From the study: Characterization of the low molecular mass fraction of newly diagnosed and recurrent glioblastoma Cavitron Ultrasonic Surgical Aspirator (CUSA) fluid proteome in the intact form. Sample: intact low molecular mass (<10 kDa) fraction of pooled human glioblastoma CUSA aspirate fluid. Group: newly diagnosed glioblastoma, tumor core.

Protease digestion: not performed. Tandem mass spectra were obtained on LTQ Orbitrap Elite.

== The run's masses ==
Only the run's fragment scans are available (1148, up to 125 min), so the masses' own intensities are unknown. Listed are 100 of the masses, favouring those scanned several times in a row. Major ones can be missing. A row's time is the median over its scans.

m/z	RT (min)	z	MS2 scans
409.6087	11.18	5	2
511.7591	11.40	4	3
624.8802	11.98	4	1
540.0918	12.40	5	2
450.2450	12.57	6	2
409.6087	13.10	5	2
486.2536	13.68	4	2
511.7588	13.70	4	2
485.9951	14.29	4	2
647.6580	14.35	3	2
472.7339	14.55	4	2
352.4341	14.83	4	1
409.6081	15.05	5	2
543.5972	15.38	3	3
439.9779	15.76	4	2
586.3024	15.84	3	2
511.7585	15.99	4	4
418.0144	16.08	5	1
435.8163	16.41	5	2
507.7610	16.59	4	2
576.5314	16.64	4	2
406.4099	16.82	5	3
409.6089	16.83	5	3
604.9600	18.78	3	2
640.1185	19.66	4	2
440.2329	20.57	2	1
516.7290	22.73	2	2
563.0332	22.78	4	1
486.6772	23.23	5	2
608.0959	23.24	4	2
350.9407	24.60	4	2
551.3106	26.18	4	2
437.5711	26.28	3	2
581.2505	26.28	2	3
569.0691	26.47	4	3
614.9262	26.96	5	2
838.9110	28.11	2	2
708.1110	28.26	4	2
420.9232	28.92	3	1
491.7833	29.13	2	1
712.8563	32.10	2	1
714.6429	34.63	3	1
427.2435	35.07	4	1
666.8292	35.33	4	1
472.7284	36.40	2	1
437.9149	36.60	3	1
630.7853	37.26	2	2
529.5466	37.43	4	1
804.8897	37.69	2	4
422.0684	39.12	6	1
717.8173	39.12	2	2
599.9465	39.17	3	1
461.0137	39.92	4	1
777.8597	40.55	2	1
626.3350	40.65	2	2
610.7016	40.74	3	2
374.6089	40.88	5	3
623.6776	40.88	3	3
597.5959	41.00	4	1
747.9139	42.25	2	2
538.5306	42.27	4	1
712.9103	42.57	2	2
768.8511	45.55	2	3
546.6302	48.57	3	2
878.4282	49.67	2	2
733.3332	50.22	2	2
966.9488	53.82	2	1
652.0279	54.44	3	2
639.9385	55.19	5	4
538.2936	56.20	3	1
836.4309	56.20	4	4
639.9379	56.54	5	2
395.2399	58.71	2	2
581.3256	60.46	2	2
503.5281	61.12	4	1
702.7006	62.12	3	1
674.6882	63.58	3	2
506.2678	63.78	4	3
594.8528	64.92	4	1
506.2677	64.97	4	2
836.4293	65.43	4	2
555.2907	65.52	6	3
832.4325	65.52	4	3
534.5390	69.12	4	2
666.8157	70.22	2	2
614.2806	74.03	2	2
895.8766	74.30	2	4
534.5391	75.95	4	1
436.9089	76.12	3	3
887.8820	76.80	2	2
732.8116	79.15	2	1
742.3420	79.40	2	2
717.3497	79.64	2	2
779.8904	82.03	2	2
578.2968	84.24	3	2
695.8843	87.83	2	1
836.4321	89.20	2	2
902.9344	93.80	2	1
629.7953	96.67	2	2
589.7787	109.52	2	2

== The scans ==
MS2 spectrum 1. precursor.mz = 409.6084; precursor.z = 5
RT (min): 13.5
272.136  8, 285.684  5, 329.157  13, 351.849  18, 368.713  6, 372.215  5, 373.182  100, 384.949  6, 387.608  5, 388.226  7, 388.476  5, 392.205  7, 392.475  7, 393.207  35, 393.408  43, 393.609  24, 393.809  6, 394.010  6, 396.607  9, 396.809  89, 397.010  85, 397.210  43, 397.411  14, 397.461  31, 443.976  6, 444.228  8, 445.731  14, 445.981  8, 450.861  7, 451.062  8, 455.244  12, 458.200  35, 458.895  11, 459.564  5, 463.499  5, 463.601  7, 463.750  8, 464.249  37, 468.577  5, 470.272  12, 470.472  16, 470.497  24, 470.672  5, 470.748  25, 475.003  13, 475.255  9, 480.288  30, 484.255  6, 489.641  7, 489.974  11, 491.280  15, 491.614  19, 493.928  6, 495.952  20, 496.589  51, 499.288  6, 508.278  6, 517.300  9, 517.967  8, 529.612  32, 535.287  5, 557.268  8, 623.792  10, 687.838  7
Ion assignments: 373.182 y9^3 | 396.809 p-CH4SO^5 | 397.010 p-CH4SO^5 isotope | 496.589 y12^3 | 397.210 p-CH4SO^5 2nd isotope | 464.249 b8^2 | 458.200 b4 | 529.612 y13^3 | 397.411 p-CH4SO^5 3rd isotope | 329.157 b3 | 455.244 b8-H2O^2 | 458.895 y11^3 | 623.792 y10^2 | 557.268 b5 | 272.136 b2 | 687.838 y11^2
Interpretation: RDGEVIKESKQEHKDVM[Oxidation]
Match confidence: strong, 85%
Other contenders: none found

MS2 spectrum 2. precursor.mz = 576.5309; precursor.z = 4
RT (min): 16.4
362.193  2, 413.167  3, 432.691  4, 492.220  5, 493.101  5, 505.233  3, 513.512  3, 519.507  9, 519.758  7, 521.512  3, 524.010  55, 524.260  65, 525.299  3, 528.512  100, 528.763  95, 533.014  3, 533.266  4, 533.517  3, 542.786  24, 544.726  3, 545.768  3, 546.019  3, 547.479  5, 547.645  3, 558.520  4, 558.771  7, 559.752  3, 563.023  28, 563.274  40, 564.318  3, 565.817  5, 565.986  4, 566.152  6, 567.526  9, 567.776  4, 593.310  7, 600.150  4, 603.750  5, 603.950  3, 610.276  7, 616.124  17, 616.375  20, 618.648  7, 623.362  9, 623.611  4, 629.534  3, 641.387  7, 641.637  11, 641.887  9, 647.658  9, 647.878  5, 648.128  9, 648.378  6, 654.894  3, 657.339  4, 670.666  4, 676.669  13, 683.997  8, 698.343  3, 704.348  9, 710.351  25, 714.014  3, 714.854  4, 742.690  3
Ion assignments: 710.351 y21^3 | 542.786 y10^2 | 676.669 y20^3 | 647.658 y19^3 | 593.310 y11^2 | 610.276 b13^2 | 618.648 y18^3 | 657.339 y13^2 | 714.854 y14^2 | 533.266 y21^4 isotope | 533.517 y21^4 2nd isotope | 559.752 b12^2 | 533.014 y21^4 | 362.193 y10^3
Interpretation: SSTSSPKAEDGATPSPSNETPKK
Match confidence: strong, 90%
Other contenders: none found

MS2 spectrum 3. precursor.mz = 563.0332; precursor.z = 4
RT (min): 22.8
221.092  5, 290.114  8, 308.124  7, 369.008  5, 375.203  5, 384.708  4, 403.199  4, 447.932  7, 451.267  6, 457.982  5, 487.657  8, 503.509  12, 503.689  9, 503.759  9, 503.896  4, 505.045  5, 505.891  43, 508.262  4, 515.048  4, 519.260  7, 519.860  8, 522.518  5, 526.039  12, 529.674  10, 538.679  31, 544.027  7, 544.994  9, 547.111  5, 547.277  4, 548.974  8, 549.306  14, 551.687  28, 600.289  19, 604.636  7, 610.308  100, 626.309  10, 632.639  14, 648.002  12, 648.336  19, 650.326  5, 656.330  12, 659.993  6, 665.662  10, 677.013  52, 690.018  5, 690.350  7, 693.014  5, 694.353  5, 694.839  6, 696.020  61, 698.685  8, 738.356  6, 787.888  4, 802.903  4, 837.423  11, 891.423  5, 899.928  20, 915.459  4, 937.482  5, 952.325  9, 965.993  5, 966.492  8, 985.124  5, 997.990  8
Ion assignments: 610.308 y16^3 | 696.020 y19^3 | 677.013 y18^3 | 899.928 b16^2 | 648.336 y17^3 isotope | 600.289 b16^3 | 632.639 b17^3 | 648.002 y17^3 | 626.309 y11^2 | 665.662 b18^3 | 698.685 b19^3 | 290.114 b3-H2O | 997.990 b18^2 | 519.260 b14^3 | 308.124 b3 | 738.356 y13^2 | 694.839 y12^2 | 451.267 y4 | 891.423 b16-NH3^2 | 221.092 b2 | 694.353 y6 | 403.199 b4-H2O
Interpretation: YGSLPQKSHGRTQDENPVVH
Match confidence: very strong, 99%
Other contenders: none found

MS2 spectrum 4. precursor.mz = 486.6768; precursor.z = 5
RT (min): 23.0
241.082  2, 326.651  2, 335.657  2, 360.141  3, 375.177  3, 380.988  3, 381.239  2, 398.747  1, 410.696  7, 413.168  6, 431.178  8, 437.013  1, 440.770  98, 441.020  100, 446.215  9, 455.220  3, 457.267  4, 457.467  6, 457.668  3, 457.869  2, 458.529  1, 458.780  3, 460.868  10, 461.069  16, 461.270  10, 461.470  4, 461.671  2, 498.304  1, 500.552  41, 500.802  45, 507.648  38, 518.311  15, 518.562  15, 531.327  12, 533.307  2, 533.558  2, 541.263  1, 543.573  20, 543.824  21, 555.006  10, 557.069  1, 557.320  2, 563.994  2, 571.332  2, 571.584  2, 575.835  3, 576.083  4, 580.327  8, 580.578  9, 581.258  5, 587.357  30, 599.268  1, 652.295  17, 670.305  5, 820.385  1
Ion assignments: 507.648 y14^3 | 587.357 y17^3 | 652.295 b7-H2O | 461.069 y23^5 isotope | 531.327 y15^3 | 555.006 y16^3 | 460.868 y23^5 | 461.270 y23^5 2nd isotope | 431.178 b4 | 413.168 b4-H2O | 581.258 b6-H2O | 670.305 b7 | 461.470 y23^5 3rd isotope | 360.141 b3 | 241.082 b2-H2O | 820.385 b9-H2O | 599.268 b6
Interpretation: [Acetyl]-SETAPAAPAAPAPAEKTPVKKKAR
Match confidence: strong, 90%
Other contenders: none found

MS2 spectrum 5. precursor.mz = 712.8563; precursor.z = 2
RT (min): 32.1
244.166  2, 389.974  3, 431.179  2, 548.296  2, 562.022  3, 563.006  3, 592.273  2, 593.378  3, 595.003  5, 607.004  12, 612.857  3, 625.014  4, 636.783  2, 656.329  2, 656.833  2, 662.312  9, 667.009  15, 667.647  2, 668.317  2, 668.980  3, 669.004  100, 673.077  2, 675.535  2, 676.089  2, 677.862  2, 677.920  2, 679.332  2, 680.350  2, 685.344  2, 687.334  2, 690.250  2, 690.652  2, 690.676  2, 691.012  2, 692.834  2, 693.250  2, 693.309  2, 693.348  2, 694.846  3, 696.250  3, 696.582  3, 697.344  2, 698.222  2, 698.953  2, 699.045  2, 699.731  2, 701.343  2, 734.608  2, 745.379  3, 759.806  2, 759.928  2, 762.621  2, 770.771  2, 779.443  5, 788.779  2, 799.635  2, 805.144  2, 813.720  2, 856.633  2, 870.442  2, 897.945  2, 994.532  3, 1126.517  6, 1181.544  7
Ion assignments: 1181.544 b11 | 779.443 y7 | 593.378 y5 | 994.532 y9 | 656.833 y12^2 isotope | 431.179 b4 | 244.166 y2 | 548.296 y10^2 | 656.329 y12^2
Interpretation: [Acetyl]-ATDTSQGELVHPK
Match confidence: strong, 90%
Other contenders: none found

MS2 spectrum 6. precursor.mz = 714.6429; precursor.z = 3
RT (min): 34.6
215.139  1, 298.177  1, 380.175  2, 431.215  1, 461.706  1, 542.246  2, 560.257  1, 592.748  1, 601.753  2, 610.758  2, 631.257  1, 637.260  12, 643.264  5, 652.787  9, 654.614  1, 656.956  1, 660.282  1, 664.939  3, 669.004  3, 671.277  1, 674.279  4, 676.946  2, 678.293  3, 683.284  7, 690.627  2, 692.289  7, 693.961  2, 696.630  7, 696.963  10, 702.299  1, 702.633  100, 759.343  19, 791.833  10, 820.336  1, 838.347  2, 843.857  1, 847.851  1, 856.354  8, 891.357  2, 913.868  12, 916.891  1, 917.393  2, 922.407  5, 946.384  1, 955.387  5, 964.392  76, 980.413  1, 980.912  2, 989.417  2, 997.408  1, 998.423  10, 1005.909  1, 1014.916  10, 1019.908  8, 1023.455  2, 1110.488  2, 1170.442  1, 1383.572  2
Ion assignments: 964.392 y16^2 | 759.343 y6 | 913.868 y15^2 | 998.423 b17^2 | 1014.916 y17^2 | 791.833 y13^2 | 652.787 y11^2 | 856.354 y14^2 | 692.289 b12^2 | 683.284 b12-H2O^2 | 955.387 y16-H2O^2 | 643.264 y16^3 | 922.407 y7 | 380.175 y6^2 | 917.393 b16^2 isotope | 610.758 b11^2 | 838.347 b7 | 989.417 b17-H2O^2 | 601.753 b11-H2O^2 | 542.246 b5-H2O | 1383.572 b12 | 1023.455 y8 | 676.946 y17^3 | 1110.488 y9 | 916.891 b16^2 | 560.257 b5 | 1005.909 y17-H2O^2 | 298.177 b3-H2O | 843.857 b15-H2O^2 | 215.139 b2 | 820.336 b7-H2O | 431.215 b4 | 461.706 y7^2
Interpretation: LTTDEYDGHSTYPSHQYQ
Match confidence: very strong, 99%
Other contenders: none found

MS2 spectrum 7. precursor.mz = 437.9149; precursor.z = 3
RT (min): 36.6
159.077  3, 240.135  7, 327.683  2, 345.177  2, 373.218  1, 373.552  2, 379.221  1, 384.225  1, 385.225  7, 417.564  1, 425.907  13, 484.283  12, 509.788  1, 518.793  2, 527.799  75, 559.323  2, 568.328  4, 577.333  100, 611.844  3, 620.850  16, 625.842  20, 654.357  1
Ion assignments: 577.333 y10^2 | 527.799 y9^2 | 620.850 y11^2 | 484.283 y8^2 | 240.135 b3-H2O | 385.225 y10^3 | 568.328 y10-H2O^2 | 159.077 b2 | 611.844 y11-H2O^2 | 327.683 y5^2 | 518.793 y9-H2O^2 | 345.177 b4 | 654.357 y5 | 384.225 y6^2
Interpretation: ASVSTVLTSKYR
Match confidence: very strong, 99%
Other contenders: none found

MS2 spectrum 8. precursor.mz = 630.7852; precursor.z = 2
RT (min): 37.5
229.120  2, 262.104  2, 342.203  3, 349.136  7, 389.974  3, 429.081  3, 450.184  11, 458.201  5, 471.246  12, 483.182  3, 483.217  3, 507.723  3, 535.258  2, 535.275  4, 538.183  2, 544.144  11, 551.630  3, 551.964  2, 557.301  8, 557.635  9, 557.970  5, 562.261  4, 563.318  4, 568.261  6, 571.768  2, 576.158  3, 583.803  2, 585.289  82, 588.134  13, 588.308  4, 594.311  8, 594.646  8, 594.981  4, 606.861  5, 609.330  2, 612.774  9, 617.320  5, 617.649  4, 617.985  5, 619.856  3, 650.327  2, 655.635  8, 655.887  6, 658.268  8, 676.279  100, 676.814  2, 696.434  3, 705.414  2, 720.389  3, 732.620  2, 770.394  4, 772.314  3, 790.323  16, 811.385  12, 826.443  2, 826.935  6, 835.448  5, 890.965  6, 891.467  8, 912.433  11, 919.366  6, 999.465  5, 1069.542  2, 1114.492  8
Ion assignments: 676.279 y6 | 585.289 b5 | 790.323 y7 | 811.385 b7 | 471.246 b4 | 450.184 y4 | 912.433 b8 | 658.268 y6-H2O | 1114.492 b10 | 349.136 y3 | 568.261 b5-NH3 | 919.366 y8 | 999.465 b9 | 342.203 b3 | 772.314 y7-H2O | 262.104 y2 | 229.120 b2
Interpretation: VEIENPETSDQ
Match confidence: very strong, 99%
Other contenders: none found

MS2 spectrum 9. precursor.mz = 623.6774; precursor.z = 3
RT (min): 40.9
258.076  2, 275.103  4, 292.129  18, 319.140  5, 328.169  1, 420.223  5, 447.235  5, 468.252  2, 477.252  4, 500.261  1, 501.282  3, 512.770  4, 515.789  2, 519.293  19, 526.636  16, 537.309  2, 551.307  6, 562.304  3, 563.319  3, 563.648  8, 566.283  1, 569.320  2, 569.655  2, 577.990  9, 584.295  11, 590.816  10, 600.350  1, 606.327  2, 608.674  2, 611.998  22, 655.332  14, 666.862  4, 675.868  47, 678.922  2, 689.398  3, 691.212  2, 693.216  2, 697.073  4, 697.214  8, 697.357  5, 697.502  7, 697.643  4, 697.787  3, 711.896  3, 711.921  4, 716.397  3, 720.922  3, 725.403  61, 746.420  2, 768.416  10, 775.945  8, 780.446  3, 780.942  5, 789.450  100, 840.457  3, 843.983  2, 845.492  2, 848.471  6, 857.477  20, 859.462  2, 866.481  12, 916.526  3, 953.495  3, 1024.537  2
Ion assignments: 789.450 y15^2 | 725.403 y14^2 | 675.868 y13^2 | 857.477 b16^2 | 519.293 b4 | 292.129 b2 | 526.636 y15^3 | 655.332 y5 | 584.295 y4 | 590.816 y11^2 | 768.416 y6 | 775.945 b15^2 | 551.307 b11^2 | 848.471 b16-H2O^2 | 780.942 y15-NH3^2 | 319.140 y2 | 447.235 y3 | 420.223 b3 | 275.103 b2-NH3 | 477.252 y8^2 | 512.770 y9^2 | 689.398 b6 | 501.282 b4-H2O | 916.526 b9 | 953.495 y8 | 562.304 y10^2 | 711.896 b14^2 | 515.789 b10^2 | 845.492 b8 | 1024.537 y9 | 569.655 y16^3 isotope | 569.320 y16^3 | 746.420 b7 | 566.283 y4-H2O | 328.169 y5^2 | 600.350 b5-H2O | 500.261 internal AHKY
Interpretation: YQKVVAGVANALAHKYH
Match confidence: very strong, 99%
Other contenders: none found

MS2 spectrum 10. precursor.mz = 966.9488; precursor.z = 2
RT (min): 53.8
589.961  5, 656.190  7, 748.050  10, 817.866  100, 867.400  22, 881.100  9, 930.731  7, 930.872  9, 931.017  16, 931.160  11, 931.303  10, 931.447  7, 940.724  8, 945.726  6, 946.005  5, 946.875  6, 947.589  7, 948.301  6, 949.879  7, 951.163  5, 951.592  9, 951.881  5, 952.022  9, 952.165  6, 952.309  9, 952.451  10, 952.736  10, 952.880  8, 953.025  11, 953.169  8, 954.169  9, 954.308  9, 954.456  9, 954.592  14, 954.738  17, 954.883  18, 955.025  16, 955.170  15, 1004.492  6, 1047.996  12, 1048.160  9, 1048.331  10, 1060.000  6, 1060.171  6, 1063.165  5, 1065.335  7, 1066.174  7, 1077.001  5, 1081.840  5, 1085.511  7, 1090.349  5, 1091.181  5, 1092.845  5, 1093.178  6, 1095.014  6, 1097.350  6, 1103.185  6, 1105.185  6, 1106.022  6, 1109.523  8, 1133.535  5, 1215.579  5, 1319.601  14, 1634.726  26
Ion assignments: 817.866 y16^2 | 1634.726 y16 | 867.400 y17^2 | 1319.601 y13 | 1004.492 y10 | 1133.535 y11
Interpretation: AQVPSMGEEGGDADLSIEK
Match confidence: strong, 90%
Other contenders: none found

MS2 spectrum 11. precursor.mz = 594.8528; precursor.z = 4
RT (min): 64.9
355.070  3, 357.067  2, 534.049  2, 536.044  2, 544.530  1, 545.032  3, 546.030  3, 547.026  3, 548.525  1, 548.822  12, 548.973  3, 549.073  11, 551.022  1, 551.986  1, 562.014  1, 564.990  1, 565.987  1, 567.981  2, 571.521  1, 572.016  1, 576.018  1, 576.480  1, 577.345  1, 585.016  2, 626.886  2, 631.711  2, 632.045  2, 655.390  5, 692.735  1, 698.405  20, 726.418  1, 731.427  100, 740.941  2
Ion assignments: 731.427 y21^3 | 698.405 y20^3 | 548.822 y21^4 | 549.073 y21^4 isotope | 655.390 y19^3 | 632.045 y18^3 isotope | 631.711 y18^3 | 740.941 y14^2 | 626.886 y12^2 | 564.990 b17^3
Interpretation: AIVEALNGKEVAAQVKAPLVLKD
Match confidence: strong, 90%
Other contenders: none found

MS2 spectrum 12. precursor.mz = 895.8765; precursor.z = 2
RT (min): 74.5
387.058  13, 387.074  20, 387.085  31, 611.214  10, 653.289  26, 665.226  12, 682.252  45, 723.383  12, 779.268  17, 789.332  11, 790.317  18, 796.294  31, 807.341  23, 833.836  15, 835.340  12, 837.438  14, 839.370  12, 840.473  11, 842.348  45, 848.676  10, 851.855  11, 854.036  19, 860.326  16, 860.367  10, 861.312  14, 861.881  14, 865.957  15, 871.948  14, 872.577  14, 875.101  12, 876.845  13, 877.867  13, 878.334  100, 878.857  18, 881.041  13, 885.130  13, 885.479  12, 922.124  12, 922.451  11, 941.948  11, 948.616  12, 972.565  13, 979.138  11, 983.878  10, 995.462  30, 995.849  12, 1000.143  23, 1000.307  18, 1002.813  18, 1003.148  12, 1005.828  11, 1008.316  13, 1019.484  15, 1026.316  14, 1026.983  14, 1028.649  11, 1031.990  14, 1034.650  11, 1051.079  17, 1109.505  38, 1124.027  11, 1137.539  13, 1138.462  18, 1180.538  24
Ion assignments: 878.334 b8-NH3 | 682.252 b6 | 1109.505 y10 | 796.294 b7 | 995.462 y9 | 653.289 y6 | 1180.538 y11 | 1138.462 b10 | 779.268 b7-NH3 | 839.370 y7 | 665.226 b6-NH3 | 611.214 b5
Interpretation: YDM[Oxidation]NAANVGWNNSTFA
Match confidence: strong, 90%
Other contenders: none found

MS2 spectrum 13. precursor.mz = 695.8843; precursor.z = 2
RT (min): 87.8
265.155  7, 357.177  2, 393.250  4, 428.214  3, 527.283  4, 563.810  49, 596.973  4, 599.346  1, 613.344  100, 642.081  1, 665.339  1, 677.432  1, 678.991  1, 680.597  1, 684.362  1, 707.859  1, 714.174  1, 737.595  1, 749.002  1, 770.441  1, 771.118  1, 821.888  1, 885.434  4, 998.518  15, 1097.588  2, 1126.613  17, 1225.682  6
Ion assignments: 613.344 b13^2 | 563.810 b12^2 | 1126.613 b12 | 998.518 b11 | 265.155 y2 | 1225.682 b13 | 885.434 b10 | 393.250 y3 | 527.283 b6 | 428.214 b5 | 357.177 b4
Interpretation: [Acetyl]-ASGVAVSDGVIKVF
Match confidence: very strong, 99%
Other contenders: none found

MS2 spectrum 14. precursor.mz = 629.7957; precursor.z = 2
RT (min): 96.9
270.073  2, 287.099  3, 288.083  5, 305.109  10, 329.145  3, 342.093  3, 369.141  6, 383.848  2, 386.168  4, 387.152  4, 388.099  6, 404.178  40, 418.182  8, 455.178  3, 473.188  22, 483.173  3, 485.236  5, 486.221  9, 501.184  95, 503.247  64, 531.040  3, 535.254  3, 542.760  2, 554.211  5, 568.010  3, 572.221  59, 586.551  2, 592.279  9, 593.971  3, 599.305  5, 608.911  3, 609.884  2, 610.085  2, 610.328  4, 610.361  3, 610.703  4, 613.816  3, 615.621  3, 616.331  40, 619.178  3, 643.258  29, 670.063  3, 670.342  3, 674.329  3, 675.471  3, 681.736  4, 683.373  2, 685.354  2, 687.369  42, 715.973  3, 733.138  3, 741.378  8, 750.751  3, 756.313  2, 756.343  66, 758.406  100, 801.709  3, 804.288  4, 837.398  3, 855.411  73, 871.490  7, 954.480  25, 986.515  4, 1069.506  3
Ion assignments: 758.406 y8 | 501.184 b4 | 855.411 b8 | 756.343 b7 | 503.247 y5 | 572.221 b5 | 687.369 y7 | 404.178 y4 | 616.331 y6 | 643.258 b6 | 954.480 b9 | 473.188 a4 | 305.109 y3 | 486.221 y5-NH3 | 741.378 y8-NH3 | 871.490 y9 | 388.099 b3 | 599.305 y6-NH3 | 288.083 y3-NH3 | 485.236 y5-H2O | 554.211 b5-H2O | 386.168 y4-H2O | 387.152 y4-NH3 | 986.515 y10 | 837.398 b8-H2O | 287.099 y3-H2O | 483.173 b4-H2O | 329.145 internal VDN | 1069.506 b10 | 670.342 y7-NH3
Interpretation: [Acetyl]-DDDIAALVVDNG
Match confidence: very strong, 99%
Other contenders: none found

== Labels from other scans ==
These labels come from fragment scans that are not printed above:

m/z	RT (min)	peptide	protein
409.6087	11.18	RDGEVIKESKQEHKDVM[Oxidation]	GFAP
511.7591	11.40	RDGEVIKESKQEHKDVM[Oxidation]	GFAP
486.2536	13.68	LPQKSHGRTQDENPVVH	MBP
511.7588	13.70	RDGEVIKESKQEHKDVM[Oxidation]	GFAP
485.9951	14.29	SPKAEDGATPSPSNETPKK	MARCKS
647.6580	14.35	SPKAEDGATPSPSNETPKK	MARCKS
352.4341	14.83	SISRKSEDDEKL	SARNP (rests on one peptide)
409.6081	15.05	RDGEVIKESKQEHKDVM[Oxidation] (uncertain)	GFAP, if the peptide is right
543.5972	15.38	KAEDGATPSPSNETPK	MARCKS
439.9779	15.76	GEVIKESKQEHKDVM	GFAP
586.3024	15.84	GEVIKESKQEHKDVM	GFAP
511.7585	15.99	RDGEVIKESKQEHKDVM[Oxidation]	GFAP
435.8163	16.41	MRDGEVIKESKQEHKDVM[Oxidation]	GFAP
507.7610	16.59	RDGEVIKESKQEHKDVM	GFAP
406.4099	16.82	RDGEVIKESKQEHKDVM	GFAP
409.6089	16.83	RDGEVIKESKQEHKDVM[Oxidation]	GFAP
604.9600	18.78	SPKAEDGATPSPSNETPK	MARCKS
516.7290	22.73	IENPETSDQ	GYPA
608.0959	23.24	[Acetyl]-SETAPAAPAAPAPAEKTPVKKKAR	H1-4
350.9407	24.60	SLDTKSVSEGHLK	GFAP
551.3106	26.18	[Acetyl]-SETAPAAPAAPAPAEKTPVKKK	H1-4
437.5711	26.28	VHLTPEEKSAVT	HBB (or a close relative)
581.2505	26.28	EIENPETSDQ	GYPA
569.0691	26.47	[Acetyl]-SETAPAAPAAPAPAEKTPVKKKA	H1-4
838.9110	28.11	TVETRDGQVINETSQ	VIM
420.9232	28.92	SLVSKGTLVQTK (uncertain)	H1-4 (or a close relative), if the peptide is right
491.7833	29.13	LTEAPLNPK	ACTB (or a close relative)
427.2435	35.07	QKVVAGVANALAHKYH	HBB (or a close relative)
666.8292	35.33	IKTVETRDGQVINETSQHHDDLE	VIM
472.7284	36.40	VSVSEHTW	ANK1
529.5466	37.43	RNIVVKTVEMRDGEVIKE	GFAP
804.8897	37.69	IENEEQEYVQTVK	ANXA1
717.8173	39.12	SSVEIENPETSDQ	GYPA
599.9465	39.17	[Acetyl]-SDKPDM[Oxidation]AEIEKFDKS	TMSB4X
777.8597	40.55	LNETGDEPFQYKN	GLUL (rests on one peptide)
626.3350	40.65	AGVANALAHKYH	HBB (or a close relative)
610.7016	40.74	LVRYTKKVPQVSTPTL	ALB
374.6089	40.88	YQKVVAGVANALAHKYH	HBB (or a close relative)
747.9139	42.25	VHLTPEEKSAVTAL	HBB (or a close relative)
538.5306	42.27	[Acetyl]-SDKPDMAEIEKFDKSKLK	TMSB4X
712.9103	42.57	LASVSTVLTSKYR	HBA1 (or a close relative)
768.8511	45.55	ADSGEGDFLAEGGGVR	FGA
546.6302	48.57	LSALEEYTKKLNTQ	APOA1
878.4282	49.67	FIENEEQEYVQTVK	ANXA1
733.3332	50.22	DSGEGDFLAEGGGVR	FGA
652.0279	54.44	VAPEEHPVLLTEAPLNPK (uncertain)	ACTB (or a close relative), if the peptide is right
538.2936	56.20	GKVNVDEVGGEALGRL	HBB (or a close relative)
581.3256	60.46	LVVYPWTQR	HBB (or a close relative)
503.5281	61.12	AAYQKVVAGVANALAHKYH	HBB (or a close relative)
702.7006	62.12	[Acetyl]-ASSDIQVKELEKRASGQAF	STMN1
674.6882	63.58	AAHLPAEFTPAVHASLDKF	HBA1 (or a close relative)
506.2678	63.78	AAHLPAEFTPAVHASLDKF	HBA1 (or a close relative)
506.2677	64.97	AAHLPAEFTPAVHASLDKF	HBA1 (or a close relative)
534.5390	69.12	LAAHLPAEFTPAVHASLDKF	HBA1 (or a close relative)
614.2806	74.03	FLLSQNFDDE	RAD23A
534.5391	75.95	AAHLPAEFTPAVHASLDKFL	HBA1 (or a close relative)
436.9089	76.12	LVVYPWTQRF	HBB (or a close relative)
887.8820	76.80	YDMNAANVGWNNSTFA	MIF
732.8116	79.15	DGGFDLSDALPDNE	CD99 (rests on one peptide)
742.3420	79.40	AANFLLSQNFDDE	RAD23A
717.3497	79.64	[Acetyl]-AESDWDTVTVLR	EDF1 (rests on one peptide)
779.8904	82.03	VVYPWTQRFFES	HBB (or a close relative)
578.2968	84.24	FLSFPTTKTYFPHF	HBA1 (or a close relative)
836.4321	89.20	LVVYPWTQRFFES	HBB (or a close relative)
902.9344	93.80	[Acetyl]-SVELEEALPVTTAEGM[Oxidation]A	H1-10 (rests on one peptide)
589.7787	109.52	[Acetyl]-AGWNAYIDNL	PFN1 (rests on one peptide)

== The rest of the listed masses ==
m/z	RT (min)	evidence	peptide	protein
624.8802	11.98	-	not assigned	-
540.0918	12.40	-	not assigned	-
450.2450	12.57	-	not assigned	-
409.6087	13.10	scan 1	RDGEVIKESKQEHKDVM[Oxidation]	GFAP
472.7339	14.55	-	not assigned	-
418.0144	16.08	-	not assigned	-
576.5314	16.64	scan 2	SSTSSPKAEDGATPSPSNETPKK	MARCKS
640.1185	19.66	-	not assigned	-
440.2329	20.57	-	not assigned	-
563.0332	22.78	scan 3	YGSLPQKSHGRTQDENPVVH	MBP
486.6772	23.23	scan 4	[Acetyl]-SETAPAAPAAPAPAEKTPVKKKAR	H1-4
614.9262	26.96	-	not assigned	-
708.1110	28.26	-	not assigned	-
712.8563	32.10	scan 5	[Acetyl]-ATDTSQGELVHPK	HP1BP3
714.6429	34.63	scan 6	LTTDEYDGHSTYPSHQYQ	BLVRB
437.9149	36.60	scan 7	ASVSTVLTSKYR	HBA1 (or a close relative)
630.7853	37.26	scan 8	VEIENPETSDQ	GYPA
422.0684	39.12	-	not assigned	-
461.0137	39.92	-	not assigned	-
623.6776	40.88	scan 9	YQKVVAGVANALAHKYH	HBB (or a close relative)
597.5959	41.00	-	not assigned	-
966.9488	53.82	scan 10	AQVPSMGEEGGDADLSIEK	SPTB
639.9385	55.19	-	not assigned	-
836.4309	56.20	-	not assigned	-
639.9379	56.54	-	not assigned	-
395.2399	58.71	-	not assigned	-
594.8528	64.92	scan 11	AIVEALNGKEVAAQVKAPLVLKD	PARK7
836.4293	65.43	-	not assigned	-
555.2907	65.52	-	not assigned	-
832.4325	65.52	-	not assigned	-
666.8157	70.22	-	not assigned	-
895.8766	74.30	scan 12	YDM[Oxidation]NAANVGWNNSTFA	MIF
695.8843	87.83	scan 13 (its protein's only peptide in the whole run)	[Acetyl]-ASGVAVSDGVIKVF	CFL1 (rests on one peptide)
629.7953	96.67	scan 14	[Acetyl]-DDDIAALVVDNG	ACTB

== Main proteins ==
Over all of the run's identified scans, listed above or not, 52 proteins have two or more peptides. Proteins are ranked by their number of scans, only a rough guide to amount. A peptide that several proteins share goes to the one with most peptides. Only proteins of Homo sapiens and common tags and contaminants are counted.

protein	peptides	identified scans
Hemoglobin subunit beta (HBB, P68871)	39	381
Glial fibrillary acidic protein (GFAP, P14136)	24	62
Hemoglobin subunit alpha (HBA1, P69905)	36	54
Histone H1.4 (H1-4, P10412)	33	38
Myelin basic protein (MBP, P02686)	35	37
Vimentin (VIM, P08670)	13	22
Myristoylated alanine-rich C-kinase substrate (MARCKS, P29966)	12	21
Actin, cytoplasmic 1 (ACTB, P60709)	18	19
Tubulin alpha-1A chain (TUBA1A, Q71U36) (or a close relative)	18	19
Fibrinogen alpha chain (FGA, P02671)	14	19
Thymosin beta-4 (TMSB4X, P62328)	12	16
Glyceraldehyde-3-phosphate dehydrogenase (GAPDH, P04406)	12	12
Glycophorin-A (GYPA, P02724)	5	10
Annexin A1 (ANXA1, P04083)	7	9
Non-histone chromosomal protein HMG-17 (HMGN2, P05204)	6	9
Macrophage migration inhibitory factor (MIF, P14174)	3	9
Tubulin beta-2A chain (TUBB2A, Q13885) (or a close relative)	7	7
Dihydropyrimidinase-related protein 2 (DPYSL2, Q16555)	6	6
Histone H1.5 (H1-5, P16401)	5	6
Thymosin beta-10 (TMSB10, P63313)	4	5
Apolipoprotein A-I (APOA1, P02647)	3	5
Osteopontin (SPP1, P10451)	4	4
Apolipoprotein C-III (APOC3, P02656)	4	4
Aquaporin-4 (AQP4, P55087)	4	4
Microtubule-associated protein 1B (MAP1B, P46821)	4	4
CD44 antigen (CD44, P16070)	4	4
Histone H1.2 (H1-2, P16403)	4	4
Albumin (ALB, P02768)	3	4
MAPK-interacting and spindle-stabilizing protein-like (MAPK1IP1L, Q8NDC0)	3	4
UV excision repair protein RAD23 homolog A (RAD23A, P54725)	2	4
Transthyretin (TTR, P02766)	2	4
Heterogeneous nuclear ribonucleoprotein U (HNRNPU, Q00839)	3	3
High mobility group nucleosome-binding domain-containing protein 3 (HMGN3, Q15651)	3	3
Elongation factor 1-alpha 1 (EEF1A1, P68104) (or a close relative)	3	3
Heterogeneous nuclear ribonucleoproteins A2/B1 (HNRNPA2B1, P22626)	3	3
Stathmin (STMN1, P16949)	3	3
Phosphoglycerate kinase 1 (PGK1, P00558)	2	2
Tubulin beta-4A chain (TUBB4A, P04350) (or a close relative)	2	2
Histone H1.0 (H1-0, P07305)	2	2
Histone H2B type 1-H (H2BC9, Q93079) (or a close relative)	2	2
Spectrin beta chain, erythrocytic (SPTB, P11277)	2	2
UV excision repair protein RAD23 homolog B (RAD23B, P54727)	2	2
Flavin reductase (NADPH) (BLVRB, P30043)	2	2
Alpha-crystallin B chain (CRYAB, P02511)	2	2
Neuromodulin (GAP43, P17677)	2	2
Complement C3 (C3, P01024)	2	2
Ankyrin-1 (ANK1, P16157)	2	2
Microtubule-associated protein 4 (MAP4, P27816)	2	2
Excitatory amino acid transporter 1 (SLC1A3, P43003)	2	2
Pyruvate kinase PKM (PKM, P14618)	2	2
Parkinson disease protein 7 (PARK7, Q99497)	2	2
Heterochromatin protein 1-binding protein 3 (HP1BP3, Q5SSJ5)	2	2